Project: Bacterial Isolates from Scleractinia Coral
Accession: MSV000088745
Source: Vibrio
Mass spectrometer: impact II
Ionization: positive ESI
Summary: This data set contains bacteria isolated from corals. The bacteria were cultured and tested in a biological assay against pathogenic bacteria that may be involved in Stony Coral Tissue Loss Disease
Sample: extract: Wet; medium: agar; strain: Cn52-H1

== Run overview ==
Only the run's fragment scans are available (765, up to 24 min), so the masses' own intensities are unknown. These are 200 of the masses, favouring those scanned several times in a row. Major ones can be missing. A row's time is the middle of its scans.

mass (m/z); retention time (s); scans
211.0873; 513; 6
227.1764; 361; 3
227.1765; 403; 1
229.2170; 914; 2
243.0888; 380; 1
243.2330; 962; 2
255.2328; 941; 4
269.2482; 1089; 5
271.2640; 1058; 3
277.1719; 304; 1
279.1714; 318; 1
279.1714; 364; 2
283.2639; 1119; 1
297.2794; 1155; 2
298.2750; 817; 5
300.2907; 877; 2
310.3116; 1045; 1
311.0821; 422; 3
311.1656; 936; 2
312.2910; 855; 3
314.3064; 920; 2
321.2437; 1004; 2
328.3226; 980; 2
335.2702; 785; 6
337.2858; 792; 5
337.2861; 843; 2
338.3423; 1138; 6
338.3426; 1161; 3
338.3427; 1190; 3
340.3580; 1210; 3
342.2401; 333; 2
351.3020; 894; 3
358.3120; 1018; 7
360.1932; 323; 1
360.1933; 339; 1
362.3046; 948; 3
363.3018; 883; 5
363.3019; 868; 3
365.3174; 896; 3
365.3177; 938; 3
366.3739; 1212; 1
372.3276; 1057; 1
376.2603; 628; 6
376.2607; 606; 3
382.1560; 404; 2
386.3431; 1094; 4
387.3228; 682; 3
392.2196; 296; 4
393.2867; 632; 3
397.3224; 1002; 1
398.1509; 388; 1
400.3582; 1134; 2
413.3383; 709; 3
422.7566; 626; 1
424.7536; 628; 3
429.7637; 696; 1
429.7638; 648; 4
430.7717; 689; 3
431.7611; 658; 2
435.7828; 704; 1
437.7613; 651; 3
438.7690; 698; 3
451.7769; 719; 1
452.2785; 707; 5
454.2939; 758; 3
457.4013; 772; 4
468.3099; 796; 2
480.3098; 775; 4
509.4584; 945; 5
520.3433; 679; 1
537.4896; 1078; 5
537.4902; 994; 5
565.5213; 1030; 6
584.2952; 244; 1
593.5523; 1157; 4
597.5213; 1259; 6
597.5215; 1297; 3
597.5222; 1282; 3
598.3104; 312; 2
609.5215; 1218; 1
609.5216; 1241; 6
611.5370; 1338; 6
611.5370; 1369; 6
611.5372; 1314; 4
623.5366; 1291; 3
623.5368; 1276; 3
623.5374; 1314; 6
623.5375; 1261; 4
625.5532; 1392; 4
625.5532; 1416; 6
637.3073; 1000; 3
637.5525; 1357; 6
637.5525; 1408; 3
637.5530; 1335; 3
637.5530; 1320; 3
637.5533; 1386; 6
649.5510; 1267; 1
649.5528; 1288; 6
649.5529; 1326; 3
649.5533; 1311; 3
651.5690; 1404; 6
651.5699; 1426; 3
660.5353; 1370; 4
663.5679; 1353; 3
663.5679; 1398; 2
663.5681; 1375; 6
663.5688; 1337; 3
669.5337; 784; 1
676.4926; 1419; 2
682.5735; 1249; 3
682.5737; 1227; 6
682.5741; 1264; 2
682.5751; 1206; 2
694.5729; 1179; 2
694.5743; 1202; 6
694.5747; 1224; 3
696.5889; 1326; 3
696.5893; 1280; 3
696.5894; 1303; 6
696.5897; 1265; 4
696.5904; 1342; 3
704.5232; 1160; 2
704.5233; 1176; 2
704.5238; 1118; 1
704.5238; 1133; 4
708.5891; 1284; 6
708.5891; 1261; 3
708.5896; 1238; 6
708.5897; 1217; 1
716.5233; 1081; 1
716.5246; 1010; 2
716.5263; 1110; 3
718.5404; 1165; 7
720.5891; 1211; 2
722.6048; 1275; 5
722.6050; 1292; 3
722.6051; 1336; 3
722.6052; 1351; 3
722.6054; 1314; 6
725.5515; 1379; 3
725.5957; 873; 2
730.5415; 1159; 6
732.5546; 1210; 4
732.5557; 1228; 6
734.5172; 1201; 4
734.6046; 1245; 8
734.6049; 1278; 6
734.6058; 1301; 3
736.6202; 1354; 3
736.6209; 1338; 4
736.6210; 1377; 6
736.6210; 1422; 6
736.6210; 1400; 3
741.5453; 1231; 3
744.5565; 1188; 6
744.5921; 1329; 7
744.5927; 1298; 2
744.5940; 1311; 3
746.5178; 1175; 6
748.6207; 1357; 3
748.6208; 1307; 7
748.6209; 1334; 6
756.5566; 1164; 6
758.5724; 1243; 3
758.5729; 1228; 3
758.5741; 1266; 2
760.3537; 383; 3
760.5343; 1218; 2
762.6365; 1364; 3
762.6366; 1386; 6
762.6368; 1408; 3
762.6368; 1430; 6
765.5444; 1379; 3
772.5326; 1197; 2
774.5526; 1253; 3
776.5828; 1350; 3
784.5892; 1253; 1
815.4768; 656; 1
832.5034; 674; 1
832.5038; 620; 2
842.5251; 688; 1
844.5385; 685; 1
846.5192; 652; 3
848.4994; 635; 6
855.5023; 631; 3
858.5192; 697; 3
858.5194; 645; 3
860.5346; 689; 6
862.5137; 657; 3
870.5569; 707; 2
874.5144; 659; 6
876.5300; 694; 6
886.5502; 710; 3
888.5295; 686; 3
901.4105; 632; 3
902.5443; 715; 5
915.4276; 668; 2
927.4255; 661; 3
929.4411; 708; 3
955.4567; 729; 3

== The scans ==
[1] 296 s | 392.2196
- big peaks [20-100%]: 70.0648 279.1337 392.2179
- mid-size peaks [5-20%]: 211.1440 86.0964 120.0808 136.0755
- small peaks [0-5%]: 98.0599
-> Tentatively Ile-Pro-Tyr, CCC(C)C(N)C(=O)N1CCCC1C(=O)NC(Cc1ccc(O)cc1)C(=O)O or a related isomer (C20H29N3O5, [M+H]+). Estimated probability 0.53. Class: Carboxylic acids and derivatives.
Chance of each structure for C20H29N3O5 [M+H]+:
- Ile-Pro-Tyr, CCC(C)C(N)C(=O)N1CCCC1C(=O)NC(Cc1ccc(O)cc1)C(=O)O 0.29
- Leu-Pro-Tyr, CC(C)CC(N)C(=O)N1CCCC1C(=O)NC(Cc1ccc(O)cc1)C(=O)O 0.15
- other 0.56
Peak formulas, by exact mass:
- 392.2179 = C20H30N3O5+ (precursor)
- 279.1337 = C14H19N2O4+
- 211.1440 = C11H19N2O2+
- 136.0755 = C8H10NO+
- 120.0808 = C8H10N+
- 98.0599 = C5H8NO+
- 86.0964 = C5H12N+
- 70.0648 = C4H8N+

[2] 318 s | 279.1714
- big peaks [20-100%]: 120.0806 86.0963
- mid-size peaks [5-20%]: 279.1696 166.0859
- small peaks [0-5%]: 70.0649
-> Tentatively H-Phe-Leu-OH, CC(C)CC(NC(=O)C(N)Cc1ccccc1)C(=O)O or a related isomer (C15H22N2O3, [M+H]+). Estimated probability 0.54. Class: Carboxylic acids and derivatives.
Peak formulas, by exact mass:
- 279.1696 = C15H23N2O3+ (precursor)
- 166.0859 = C9H12NO2+
- 120.0806 = C8H10N+
- 86.0963 = C5H12N+

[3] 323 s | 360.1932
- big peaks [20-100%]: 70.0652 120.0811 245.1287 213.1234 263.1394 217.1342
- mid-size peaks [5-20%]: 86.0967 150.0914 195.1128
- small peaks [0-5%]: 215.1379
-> Likely Phe-Pro-Pro, NC(Cc1ccccc1)C(=O)N1CCCC1C(=O)N1CCCC1C(=O)O or a close isomer (C19H25N3O4, [M+H]+). Estimated probability 0.72. Class: Polypeptides.
Peak formulas, by exact mass:
- 263.1394 = C14H19N2O3+ loss of C5H7NO
- 245.1287 = C14H17N2O2+
- 217.1342 = C13H17N2O+
- 215.1379 = C10H19N2O3+
- 213.1234 = C10H17N2O3+
- 195.1128 = C10H15N2O2+
- 150.0914 = C9H12NO+
- 120.0811 = C8H10N+
- 86.0967 = C5H12N+
- 70.0652 = C4H8N+

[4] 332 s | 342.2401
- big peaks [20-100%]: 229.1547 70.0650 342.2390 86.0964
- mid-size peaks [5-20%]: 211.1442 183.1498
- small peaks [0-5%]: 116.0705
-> Putatively diprotin A (C17H31N3O4, [M+H]+): C(=O)(NC(C(=O)O)C(C)CC)C1CCCN1C(=O)C(N)C(C)CC A positional isomer or stereoisomer could give the same spectrum. (Organic acids and derivatives / Carboxylic acids and derivatives).
Peak formulas, by exact mass:
- 342.2390 = C17H32N3O4+ (precursor)
- 229.1547 = C11H21N2O3+
- 211.1442 = C11H19N2O2+
- 183.1498 = C10H19N2O+
- 86.0964 = C5H12N+
- 70.0650 = C4H8N+

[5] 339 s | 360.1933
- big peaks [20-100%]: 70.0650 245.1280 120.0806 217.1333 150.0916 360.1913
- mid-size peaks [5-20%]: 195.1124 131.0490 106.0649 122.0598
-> Tentatively Pro-Phe-Pro, O=C(NC(Cc1ccccc1)C(=O)N1CCCC1C(=O)O)C1CCCN1 or a related isomer (C19H25N3O4, [M+H]+). Estimated probability 0.52. Class: Polypeptides.
Chance of each structure for C19H25N3O4 [M+H]+:
- Pro-Phe-Pro, O=C(NC(Cc1ccccc1)C(=O)N1CCCC1C(=O)O)C1CCCN1 0.42
- Phe-Pro-Pro, NC(Cc1ccccc1)C(=O)N1CCCC1C(=O)N1CCCC1C(=O)O 0.05
- other 0.53
Peak formulas, by exact mass:
- 360.1913 = C19H26N3O4+ (precursor)
- 245.1280 = C14H17N2O2+
- 217.1333 = C13H17N2O+
- 195.1124 = C10H15N2O2+
- 150.0916 = C9H12NO+
- 131.0490 = C9H7O+
- 122.0598 = C7H8NO+
- 120.0806 = C8H10N+
- 106.0649 = C7H8N+
- 70.0650 = C4H8N+

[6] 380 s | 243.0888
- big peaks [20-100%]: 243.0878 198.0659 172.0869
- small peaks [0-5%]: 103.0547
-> [M+H]+ of C12H10N4O2; best candidate, uncertain: lumichrome, Cc1cc2nc3[nH]c(=O)[nH]c(=O)c3nc2cc1C. Estimated probability 0.51. Class: Pteridines and derivatives.
Chance of each structure for C12H10N4O2 [M+H]+:
- lumichrome, Cc1cc2nc3[nH]c(=O)[nH]c(=O)c3nc2cc1C 0.51
- 9,10-dimethylbenzo[g]pteridine-2,4-dione, Cc1cccc2nc3c(=O)[nH]c(=O)nc-3n(C)c12 0.04
- 6,8-dimethyl-1H-benzo[g]pteridine-2,4-dione, Cc1cc(C)c2nc3c(=O)[nH]c(=O)[nH]c3nc2c1 0.04
- 6,7-dimethyl-1H-benzo[g]pteridine-2,4-dione, Cc1ccc2nc3[nH]c(=O)[nH]c(=O)c3nc2c1C 0.03
- other 0.38
Peak formulas, by exact mass:
- 243.0878 = C12H11N4O2+ (precursor)
- 198.0659 = C11H8N3O+ loss of CH3NO
- 172.0869 = C10H10N3+ loss of C2HNO2
- 103.0547 = C8H7+

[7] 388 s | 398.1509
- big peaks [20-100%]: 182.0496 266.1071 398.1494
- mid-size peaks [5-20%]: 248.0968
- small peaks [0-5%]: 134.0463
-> Likely 2-Methylthioribosyl-trans-zeatin, CSc1nc(NCC=C(C)CO)c2ncn(C3OC(CO)C(O)C3O)c2n1 (C16H23N5O5S, [M+H]+). Estimated probability 0.70.
Chance of each structure for C16H23N5O5S [M+H]+:
- 2-Methylthioribosyl-trans-zeatin, CSc1nc(NCC=C(C)CO)c2ncn(C3OC(CO)C(O)C3O)c2n1 0.70
- other 0.30
Peak formulas, by exact mass:
- 398.1494 = C16H24N5O5S+ (precursor)
- 266.1071 = C11H16N5OS+ (piece *n1cnc2c(NCC=C(C)CO)nc(SC)nc21)
- 248.0968 = C11H14N5S+
- 182.0496 = C6H8N5S+

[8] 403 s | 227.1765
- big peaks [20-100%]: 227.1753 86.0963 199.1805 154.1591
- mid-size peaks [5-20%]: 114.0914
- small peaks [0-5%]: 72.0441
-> Tentatively Cyclo(L-leucyl-leucyl), CC(C)CC1NC(=O)C(CC(C)C)NC1=O or a related isomer (C12H22N2O2, [M+H]+). Estimated probability 0.52. Class: Carboxylic acids and derivatives.
Chance of each structure for C12H22N2O2 [M+H]+:
- Cyclo(L-leucyl-leucyl), CC(C)CC1NC(=O)C(CC(C)C)NC1=O 0.32
- Cyclo-(Leu-Ile), CCC(C)C1N=C(O)C(CC(C)C)N=C1O 0.04
- other 0.64
Peak formulas, by exact mass:
- 227.1753 = C12H23N2O2+ (precursor)
- 199.1805 = C11H23N2O+ loss of CO
- 154.1591 = C10H20N+ loss of C2H3NO2
- 114.0914 = C6H12NO+
- 86.0963 = C5H12N+
- 72.0441 = C3H6NO+

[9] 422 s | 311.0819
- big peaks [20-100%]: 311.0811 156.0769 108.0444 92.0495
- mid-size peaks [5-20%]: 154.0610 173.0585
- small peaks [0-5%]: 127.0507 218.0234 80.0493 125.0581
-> Sulfadimethoxine, C12H14N4O4S, [M+H]+, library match (level 2). SMILES COc1cc(NS(=O)(=O)c2ccc(N)cc2)nc(OC)n1. Compound class: Benzenoids > Benzene and substituted derivatives.
Peak formulas, by exact mass:
- 311.0811 = C12H15N4O4S+ (precursor)
- 218.0234 = C6H8N3O4S+ (piece *S(=O)(=O)Nc1cc(OC)nc(OC)n1)
- 156.0769 = C6H10N3O2+ (piece *Nc1cc(OC)nc(OC)n1)
- 154.0610 = C6H8N3O2+ (piece *Nc1cc(OC)nc(OC)n1)
- 127.0507 = C5H7N2O2+
- 108.0444 = C6H6NO+
- 92.0495 = C6H6N+ (piece *c1ccc(N)cc1)
- 80.0493 = C5H6N+

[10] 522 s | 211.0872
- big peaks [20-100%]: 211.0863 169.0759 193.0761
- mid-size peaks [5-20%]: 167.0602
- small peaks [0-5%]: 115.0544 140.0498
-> Likely 1-acetyl beta carboline, CC(=O)c1nccc2c1[nH]c1ccccc12 (C13H10N2O, [M+H]+). Estimated probability 0.74.
Chance of each structure for C13H10N2O [M+H]+:
- 1-acetyl beta carboline, CC(=O)c1nccc2c1[nH]c1ccccc12 0.74
- 1-(3H-benzo[e]benzimidazol-2-yl)ethanone, CC(=O)c1nc2c(ccc3ccccc32)[nH]1 0.05
- other 0.21
Peak formulas, by exact mass:
- 211.0863 = C13H11N2O+ (precursor)
- 193.0761 = C13H9N2+ loss of H2O
- 169.0759 = C11H9N2+ loss of C2H2O
- 167.0602 = C11H7N2+ loss of C2H4O
- 140.0498 = C10H6N+ loss of C3H5NO
- 115.0544 = C9H7+ loss of C4H4N2O

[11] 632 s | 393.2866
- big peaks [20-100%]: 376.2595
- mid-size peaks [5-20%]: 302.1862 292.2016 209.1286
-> [M+NH4]+ of C21H33N3O3; best candidate, uncertain: CC(C)(C)C(=O)Nc1cc(NC(=O)C(C)(C)C)cc(NC(=O)C(C)(C)C)c1. Estimated probability 0.65. Class: Benzene and substituted derivatives.
Chance of each structure for C21H33N3O3 [M+NH4]+:
- CC(C)(C)C(=O)Nc1cc(NC(=O)C(C)(C)C)cc(NC(=O)C(C)(C)C)c1 0.65
- N-[3,5-bis(2-methylbutanoylamino)phenyl]-2-methylbutanamide, CCC(C)C(=O)Nc1cc(NC(=O)C(C)CC)cc(NC(=O)C(C)CC)c1 0.05
- other 0.30
Peak formulas, by exact mass:
- 376.2595 = C21H34N3O3+ loss of NH3
- 302.1862 = C19H26O3+•
- 292.2016 = C16H26N3O2+
- 209.1286 = C11H17N2O2+

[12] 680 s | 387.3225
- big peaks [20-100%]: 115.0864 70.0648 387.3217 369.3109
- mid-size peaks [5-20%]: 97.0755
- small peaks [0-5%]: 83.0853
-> Tentatively 3-hydroxyhexadecanoyl ornithine, CCCCCCCCCCCCCC(O)CC(=O)NC(CCCN)C(=O)O or a related isomer (C21H42N2O4, [M+H]+). Estimated probability 0.55. Class: Carboxylic acids and derivatives.
Peak formulas, by exact mass:
- 387.3217 = C21H43N2O4+ (precursor)
- 369.3109 = C21H41N2O3+ loss of H2O
- 115.0864 = C5H11N2O+
- 97.0755 = C5H9N2+
- 83.0853 = C6H11+
- 70.0648 = C4H8N+

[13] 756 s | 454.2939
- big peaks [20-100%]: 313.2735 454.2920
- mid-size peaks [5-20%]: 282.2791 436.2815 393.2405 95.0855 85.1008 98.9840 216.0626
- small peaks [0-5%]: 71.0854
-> lysophosphatidylethanolamine; LPE 16:0; C21H44NO7P; [M+H]+. The spectrum gives chain length, not branching or attachment site.
Peak formulas, by exact mass:
- 454.2920 = C21H45NO7P+ (precursor)
- 436.2815 = C21H43NO6P+ loss of H2O
- 393.2405 = C19H38O6P+ loss of C2H7NO
- 313.2735 = C19H37O3+
- 282.2791 = C18H36NO+
- 216.0626 = C5H15NO6P+
- 98.9840 = H4O4P+
- 95.0855 = C7H11+
- 85.1008 = C6H13+
- 71.0854 = C5H11+

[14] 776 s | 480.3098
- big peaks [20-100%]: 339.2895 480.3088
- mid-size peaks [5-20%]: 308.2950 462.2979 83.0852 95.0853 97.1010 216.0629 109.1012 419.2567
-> Level 3: LPE 18:1 | C23H46NO7P | [M+H]+. The chain is known only by its carbons and double bonds.
Peak formulas, by exact mass:
- 480.3088 = C23H47NO7P+ (precursor)
- 462.2979 = C23H45NO6P+ loss of H2O
- 419.2567 = C21H40O6P+ loss of C2H7NO
- 339.2895 = C21H39O3+
- 308.2950 = C20H38NO+
- 216.0629 = C5H15NO6P+
- 109.1012 = C8H13+
- 97.1010 = C7H13+
- 95.0853 = C7H11+
- 83.0852 = C6H11+

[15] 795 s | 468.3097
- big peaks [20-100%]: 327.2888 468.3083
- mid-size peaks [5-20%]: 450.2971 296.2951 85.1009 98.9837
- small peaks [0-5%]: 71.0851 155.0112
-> LPE 17:0, C22H46NO7P, [M+H]+; lysophosphatidylethanolamine by its class-specific fragments.
Peak formulas, by exact mass:
- 468.3083 = C22H47NO7P+ (precursor)
- 450.2971 = C22H45NO6P+ loss of H2O
- 327.2888 = C20H39O3+
- 296.2951 = C19H38NO+
- 98.9837 = H4O4P+
- 85.1009 = C6H13+
- 71.0851 = C5H11+

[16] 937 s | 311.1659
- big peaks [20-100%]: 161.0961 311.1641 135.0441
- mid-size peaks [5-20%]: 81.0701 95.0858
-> C20H22O3, seen as [M+H]+; assigned to Avobenzone, COc1ccc(C(=O)CC(=O)c2ccc(C(C)(C)C)cc2)cc1. Estimated probability 0.96. Class: Linear 1,3-diarylpropanoids.
Chance of each structure for C20H22O3 [M+H]+:
- Avobenzone, COc1ccc(C(=O)CC(=O)c2ccc(C(C)(C)C)cc2)cc1 0.96
- other 0.04
Peak formulas, by exact mass:
- 311.1641 = C20H23O3+ (precursor)
- 161.0961 = C11H13O+ (piece *C(=O)c1ccc(C(C)(C)C)cc1)
- 135.0441 = C8H7O2+ methylenedioxybenzyl or methoxybenzoyl
- 95.0858 = C7H11+
- 81.0701 = C6H9+

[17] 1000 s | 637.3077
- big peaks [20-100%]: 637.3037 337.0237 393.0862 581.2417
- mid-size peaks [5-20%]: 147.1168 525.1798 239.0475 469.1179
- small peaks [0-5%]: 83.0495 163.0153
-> [M+H]+ of C33H50O8P2; best candidate, uncertain: CC(C)(C)c1ccc(OP2(=O)OCC3(CO2)COP(=O)(Oc2ccc(C(C)(C)C)cc2C(C)(C)C)OC3)c(C(C)(C)C)c1. Estimated probability 0.64.
Chance of each structure for C33H50O8P2 [M+H]+:
- CC(C)(C)c1ccc(OP2(=O)OCC3(CO2)COP(=O)(Oc2ccc(C(C)(C)C)cc2C(C)(C)C)OC3)c(C(C)(C)C)c1 0.64
- other 0.36
Peak formulas, by exact mass:
- 637.3037 = C33H51O8P2+ (precursor)
- 581.2417 = C29H43O8P2+ loss of C4H8
- 525.1798 = C25H35O8P2+
- 469.1179 = C21H27O8P2+
- 393.0862 = C15H23O8P2+
- 337.0237 = C11H15O8P2+
- 239.0475 = C11H12O4P+
- 163.0153 = C5H8O4P+
- 147.1168 = C11H15+
- 83.0495 = C5H7O+

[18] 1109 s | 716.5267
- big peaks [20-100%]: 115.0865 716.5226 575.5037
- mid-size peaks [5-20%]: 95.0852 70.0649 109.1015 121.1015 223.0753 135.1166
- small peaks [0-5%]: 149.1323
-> [M+H]+ of PE 34:2, C39H74NO8P (rule-based lipid annotation). Sum composition; the individual chains are not resolved.
Peak formulas, by exact mass:
- 716.5226 = C39H75NO8P+ (precursor)
- 575.5037 = C37H67O4+
- 223.0753 = C15H11O2+
- 149.1323 = C11H17+
- 135.1166 = C10H15+
- 121.1015 = C9H13+
- 109.1015 = C8H13+
- 95.0852 = C7H11+
- 70.0649 = C4H8N+

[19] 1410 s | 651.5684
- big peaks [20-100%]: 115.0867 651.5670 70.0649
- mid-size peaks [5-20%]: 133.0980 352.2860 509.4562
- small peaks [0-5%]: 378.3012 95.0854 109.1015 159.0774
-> Tentatively CCCCCCCCC=CCCCCCCCCCCCC(=O)OC(CCCCC)CCCCCC(=O)NC(CCCN)C(=O)O or a related isomer (C39H74N2O5, [M+H]+). Estimated probability 0.53. Class: Carboxylic acids and derivatives.
Peak formulas, by exact mass:
- 651.5670 = C39H75N2O5+ (precursor)
- 509.4562 = C32H61O4+
- 352.2860 = C21H38NO3+
- 133.0980 = C5H13N2O2+
- 115.0867 = C5H11N2O+
- 70.0649 = C4H8N+

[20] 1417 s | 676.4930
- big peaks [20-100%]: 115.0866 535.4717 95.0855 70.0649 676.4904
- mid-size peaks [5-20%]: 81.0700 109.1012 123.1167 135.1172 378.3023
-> Level 3: PE 31:1 | C36H70NO8P | [M+H]+.
Peak formulas, by exact mass:
- 676.4904 = C36H71NO8P+ (precursor)
- 535.4717 = C34H63O4+
- 135.1172 = C10H15+
- 123.1167 = C9H15+
- 109.1012 = C8H13+
- 95.0855 = C7H11+
- 81.0700 = C6H9+
- 70.0649 = C4H8N+

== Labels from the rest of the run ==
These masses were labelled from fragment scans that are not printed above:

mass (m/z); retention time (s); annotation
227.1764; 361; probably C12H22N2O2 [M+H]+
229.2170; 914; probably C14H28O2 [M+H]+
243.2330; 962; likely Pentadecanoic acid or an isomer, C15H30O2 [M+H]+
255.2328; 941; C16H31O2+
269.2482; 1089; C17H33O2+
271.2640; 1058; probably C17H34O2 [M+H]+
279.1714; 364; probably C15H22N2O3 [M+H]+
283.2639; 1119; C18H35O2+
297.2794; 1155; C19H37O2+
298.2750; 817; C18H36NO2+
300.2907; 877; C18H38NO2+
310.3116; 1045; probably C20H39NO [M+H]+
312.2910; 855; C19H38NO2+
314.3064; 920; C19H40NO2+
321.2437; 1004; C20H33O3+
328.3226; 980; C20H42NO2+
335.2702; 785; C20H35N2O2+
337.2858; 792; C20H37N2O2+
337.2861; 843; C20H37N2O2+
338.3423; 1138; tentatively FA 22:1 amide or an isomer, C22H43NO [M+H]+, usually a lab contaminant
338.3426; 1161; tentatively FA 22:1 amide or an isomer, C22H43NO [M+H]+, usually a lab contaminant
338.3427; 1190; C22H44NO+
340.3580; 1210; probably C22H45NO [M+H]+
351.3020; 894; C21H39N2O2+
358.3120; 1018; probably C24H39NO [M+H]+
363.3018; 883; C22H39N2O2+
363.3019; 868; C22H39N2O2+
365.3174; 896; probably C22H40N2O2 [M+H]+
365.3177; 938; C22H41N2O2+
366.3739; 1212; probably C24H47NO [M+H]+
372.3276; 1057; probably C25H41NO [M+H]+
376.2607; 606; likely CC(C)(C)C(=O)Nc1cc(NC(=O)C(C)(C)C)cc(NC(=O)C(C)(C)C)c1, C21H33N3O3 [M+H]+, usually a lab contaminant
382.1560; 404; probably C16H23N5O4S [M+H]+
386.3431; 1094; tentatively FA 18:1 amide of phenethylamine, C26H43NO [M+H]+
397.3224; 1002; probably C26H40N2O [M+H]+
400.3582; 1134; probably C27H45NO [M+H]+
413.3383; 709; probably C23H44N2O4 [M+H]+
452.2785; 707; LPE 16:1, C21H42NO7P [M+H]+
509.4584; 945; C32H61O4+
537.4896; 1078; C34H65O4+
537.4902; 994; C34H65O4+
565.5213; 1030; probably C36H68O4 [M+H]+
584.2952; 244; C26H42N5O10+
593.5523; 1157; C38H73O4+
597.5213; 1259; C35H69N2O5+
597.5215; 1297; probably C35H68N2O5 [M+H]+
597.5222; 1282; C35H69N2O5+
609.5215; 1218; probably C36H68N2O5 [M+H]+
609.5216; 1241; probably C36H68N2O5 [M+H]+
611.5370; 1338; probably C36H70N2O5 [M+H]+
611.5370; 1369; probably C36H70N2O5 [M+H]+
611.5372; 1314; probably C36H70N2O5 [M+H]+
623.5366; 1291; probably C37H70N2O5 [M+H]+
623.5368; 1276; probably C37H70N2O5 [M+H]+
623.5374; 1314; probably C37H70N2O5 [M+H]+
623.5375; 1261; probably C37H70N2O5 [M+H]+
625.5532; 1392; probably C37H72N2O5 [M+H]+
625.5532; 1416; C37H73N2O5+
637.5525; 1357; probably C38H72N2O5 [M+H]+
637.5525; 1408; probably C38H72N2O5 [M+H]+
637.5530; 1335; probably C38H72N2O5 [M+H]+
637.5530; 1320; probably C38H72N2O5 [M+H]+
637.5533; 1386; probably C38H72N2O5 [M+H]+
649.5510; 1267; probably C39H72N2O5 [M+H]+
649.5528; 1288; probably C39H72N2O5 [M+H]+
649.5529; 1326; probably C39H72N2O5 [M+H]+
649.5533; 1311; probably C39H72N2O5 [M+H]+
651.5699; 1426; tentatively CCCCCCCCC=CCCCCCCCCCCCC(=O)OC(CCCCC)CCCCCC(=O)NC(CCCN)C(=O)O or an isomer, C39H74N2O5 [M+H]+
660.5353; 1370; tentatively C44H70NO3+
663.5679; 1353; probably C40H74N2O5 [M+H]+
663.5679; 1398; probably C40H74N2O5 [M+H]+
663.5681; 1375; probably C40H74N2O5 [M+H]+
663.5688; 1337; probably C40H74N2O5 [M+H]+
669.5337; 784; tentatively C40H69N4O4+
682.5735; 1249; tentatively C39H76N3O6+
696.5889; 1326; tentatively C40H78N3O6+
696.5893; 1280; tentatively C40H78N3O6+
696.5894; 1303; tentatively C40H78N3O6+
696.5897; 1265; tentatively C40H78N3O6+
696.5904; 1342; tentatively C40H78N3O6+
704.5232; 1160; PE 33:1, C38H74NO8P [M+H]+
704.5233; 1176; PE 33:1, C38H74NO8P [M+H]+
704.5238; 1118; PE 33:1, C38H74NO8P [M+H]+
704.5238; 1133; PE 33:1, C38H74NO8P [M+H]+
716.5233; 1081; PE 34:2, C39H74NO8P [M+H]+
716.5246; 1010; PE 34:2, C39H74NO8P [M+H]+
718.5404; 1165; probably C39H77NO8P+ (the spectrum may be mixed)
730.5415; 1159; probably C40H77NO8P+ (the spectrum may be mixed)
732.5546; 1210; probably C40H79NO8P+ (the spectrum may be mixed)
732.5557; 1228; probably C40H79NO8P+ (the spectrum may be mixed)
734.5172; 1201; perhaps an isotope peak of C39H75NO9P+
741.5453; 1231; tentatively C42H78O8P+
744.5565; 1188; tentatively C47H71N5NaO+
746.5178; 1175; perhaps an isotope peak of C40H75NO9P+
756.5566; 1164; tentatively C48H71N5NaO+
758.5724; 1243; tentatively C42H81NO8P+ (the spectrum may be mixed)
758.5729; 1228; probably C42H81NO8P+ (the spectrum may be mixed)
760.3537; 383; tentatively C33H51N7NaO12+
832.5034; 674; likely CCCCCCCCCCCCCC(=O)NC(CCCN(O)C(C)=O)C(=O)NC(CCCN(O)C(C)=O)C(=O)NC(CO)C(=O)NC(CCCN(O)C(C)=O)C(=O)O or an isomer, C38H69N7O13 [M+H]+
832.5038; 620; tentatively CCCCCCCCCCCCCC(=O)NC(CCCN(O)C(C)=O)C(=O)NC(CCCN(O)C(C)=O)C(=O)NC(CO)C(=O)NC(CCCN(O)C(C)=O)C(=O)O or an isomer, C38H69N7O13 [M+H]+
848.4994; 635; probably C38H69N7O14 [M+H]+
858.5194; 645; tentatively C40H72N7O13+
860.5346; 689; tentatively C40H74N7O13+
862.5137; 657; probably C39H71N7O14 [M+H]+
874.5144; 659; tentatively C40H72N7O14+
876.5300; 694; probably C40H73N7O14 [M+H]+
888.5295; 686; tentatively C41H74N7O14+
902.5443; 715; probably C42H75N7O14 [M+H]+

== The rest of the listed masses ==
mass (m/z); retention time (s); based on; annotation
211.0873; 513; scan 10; likely 1-acetyl beta carboline, C13H10N2O [M+H]+
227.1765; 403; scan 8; tentatively Cyclo(L-leucyl-leucyl) or an isomer, C12H22N2O2 [M+H]+
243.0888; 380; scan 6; tentatively lumichrome, C12H10N4O2 [M+H]+
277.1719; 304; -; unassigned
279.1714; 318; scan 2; tentatively H-Phe-Leu-OH or an isomer, C15H22N2O3 [M+H]+
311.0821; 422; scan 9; putatively Sulfadimethoxine, C12H14N4O4S [M+H]+, often an added standard
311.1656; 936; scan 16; Avobenzone, C20H22O3 [M+H]+
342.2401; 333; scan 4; putatively diprotin A or an isomer, C17H31N3O4 [M+H]+
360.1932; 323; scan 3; likely Phe-Pro-Pro or an isomer, C19H25N3O4 [M+H]+
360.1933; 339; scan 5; tentatively Pro-Phe-Pro or an isomer, C19H25N3O4 [M+H]+
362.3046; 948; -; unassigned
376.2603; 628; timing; probably [M+H]+ of the molecule that gives 393.2867 (C21H33N3O3), usually a lab contaminant
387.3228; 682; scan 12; tentatively 3-hydroxyhexadecanoyl ornithine or an isomer, C21H42N2O4 [M+H]+
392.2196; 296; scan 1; tentatively Ile-Pro-Tyr or an isomer, C20H29N3O5 [M+H]+
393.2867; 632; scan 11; tentatively CC(C)(C)C(=O)Nc1cc(NC(=O)C(C)(C)C)cc(NC(=O)C(C)(C)C)c1, C21H33N3O3 [M+NH4]+, usually a lab contaminant
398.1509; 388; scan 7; likely 2-Methylthioribosyl-trans-zeatin, C16H23N5O5S [M+H]+
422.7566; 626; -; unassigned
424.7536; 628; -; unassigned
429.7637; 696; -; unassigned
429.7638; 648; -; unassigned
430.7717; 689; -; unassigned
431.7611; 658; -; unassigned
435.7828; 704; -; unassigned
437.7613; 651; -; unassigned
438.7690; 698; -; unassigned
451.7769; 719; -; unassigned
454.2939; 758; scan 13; LPE 16:0, C21H44NO7P [M+H]+
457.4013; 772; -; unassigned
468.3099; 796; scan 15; LPE 17:0, C22H46NO7P [M+H]+
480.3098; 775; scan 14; LPE 18:1, C23H46NO7P [M+H]+
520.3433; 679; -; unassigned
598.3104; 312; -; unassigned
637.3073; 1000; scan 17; tentatively CC(C)(C)c1ccc(OP2(=O)OCC3(CO2)COP(=O)(Oc2ccc(C(C)(C)C)cc2C(C)(C)C)OC3)c(C(C)(C)C)c1, C33H50O8P2 [M+H]+, usually a lab contaminant
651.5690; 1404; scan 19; tentatively CCCCCCCCC=CCCCCCCCCCCCC(=O)OC(CCCCC)CCCCCC(=O)NC(CCCN)C(=O)O or an isomer, C39H74N2O5 [M+H]+
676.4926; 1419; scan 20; PE 31:1, C36H70NO8P [M+H]+
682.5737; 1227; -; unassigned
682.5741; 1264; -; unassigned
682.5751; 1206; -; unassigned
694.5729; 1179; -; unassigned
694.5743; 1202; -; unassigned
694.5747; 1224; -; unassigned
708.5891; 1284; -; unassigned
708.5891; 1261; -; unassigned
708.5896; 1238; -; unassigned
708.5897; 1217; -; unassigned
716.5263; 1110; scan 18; PE 34:2, C39H74NO8P [M+H]+
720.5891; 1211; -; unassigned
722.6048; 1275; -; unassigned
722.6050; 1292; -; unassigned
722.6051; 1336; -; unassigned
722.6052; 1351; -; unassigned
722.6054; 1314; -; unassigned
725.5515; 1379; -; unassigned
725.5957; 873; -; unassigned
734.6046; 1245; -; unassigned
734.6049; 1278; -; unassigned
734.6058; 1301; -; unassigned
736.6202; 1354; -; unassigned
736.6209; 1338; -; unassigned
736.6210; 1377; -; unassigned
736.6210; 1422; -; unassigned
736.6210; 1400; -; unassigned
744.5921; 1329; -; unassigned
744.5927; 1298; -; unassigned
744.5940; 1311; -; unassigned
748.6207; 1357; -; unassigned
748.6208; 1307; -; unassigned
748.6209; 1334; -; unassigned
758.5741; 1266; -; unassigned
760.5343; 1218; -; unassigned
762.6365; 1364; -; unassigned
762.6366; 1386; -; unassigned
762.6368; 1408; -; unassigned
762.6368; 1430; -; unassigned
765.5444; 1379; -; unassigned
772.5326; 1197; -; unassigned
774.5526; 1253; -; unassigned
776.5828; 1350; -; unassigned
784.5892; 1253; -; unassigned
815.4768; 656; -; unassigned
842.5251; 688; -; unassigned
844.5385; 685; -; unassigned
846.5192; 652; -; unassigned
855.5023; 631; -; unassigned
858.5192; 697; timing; probably [M+H-H2O]+ of the molecule that gives 876.5300 (C40H73N7O14)
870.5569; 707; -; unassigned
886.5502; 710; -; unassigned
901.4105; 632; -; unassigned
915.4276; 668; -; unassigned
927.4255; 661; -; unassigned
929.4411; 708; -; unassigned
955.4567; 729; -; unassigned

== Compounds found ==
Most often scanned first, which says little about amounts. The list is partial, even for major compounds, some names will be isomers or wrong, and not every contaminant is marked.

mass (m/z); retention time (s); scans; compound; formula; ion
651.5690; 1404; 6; tentatively CCCCCCCCC=CCCCCCCCCCCCC(=O)OC(CCCCC)CCCCCC(=O)NC(CCCN)C(=O)O or an isomer; C39H74N2O5; [M+H]+
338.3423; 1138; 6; tentatively FA 22:1 amide or an isomer, usually a lab contaminant; C22H43NO; [M+H]+
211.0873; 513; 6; likely 1-acetyl beta carboline; C13H10N2O; [M+H]+
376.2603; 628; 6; tentatively CC(C)(C)C(=O)Nc1cc(NC(=O)C(C)(C)C)cc(NC(=O)C(C)(C)C)c1, usually a lab contaminant; C21H33N3O3; probably [M+H]+
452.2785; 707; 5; LPE 16:1; C21H42NO7P; [M+H]+
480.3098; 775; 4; LPE 18:1; C23H46NO7P; [M+H]+
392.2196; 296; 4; tentatively Ile-Pro-Tyr or an isomer; C20H29N3O5; [M+H]+
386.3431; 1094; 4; tentatively FA 18:1 amide of phenethylamine; C26H43NO; [M+H]+
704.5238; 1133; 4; PE 33:1; C38H74NO8P; [M+H]+
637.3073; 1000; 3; tentatively CC(C)(C)c1ccc(OP2(=O)OCC3(CO2)COP(=O)(Oc2ccc(C(C)(C)C)cc2C(C)(C)C)OC3)c(C(C)(C)C)c1, usually a lab contaminant; C33H50O8P2; [M+H]+
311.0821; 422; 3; putatively Sulfadimethoxine, often an added standard; C12H14N4O4S; [M+H]+
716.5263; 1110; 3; PE 34:2; C39H74NO8P; [M+H]+
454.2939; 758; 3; LPE 16:0; C21H44NO7P; [M+H]+
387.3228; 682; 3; tentatively 3-hydroxyhexadecanoyl ornithine or an isomer; C21H42N2O4; [M+H]+
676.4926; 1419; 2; PE 31:1; C36H70NO8P; [M+H]+
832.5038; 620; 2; tentatively CCCCCCCCCCCCCC(=O)NC(CCCN(O)C(C)=O)C(=O)NC(CCCN(O)C(C)=O)C(=O)NC(CO)C(=O)NC(CCCN(O)C(C)=O)C(=O)O or an isomer; C38H69N7O13; [M+H]+
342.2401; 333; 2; putatively diprotin A or an isomer; C17H31N3O4; [M+H]+
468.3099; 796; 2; LPE 17:0; C22H46NO7P; [M+H]+
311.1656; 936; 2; Avobenzone; C20H22O3; [M+H]+
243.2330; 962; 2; likely Pentadecanoic acid or an isomer; C15H30O2; [M+H]+
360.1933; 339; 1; tentatively Pro-Phe-Pro or an isomer; C19H25N3O4; [M+H]+
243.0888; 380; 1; tentatively lumichrome; C12H10N4O2; [M+H]+
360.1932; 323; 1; likely Phe-Pro-Pro or an isomer; C19H25N3O4; [M+H]+
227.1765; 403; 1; tentatively Cyclo(L-leucyl-leucyl) or an isomer; C12H22N2O2; [M+H]+
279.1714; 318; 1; tentatively H-Phe-Leu-OH or an isomer; C15H22N2O3; [M+H]+
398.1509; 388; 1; likely 2-Methylthioribosyl-trans-zeatin; C16H23N5O5S; [M+H]+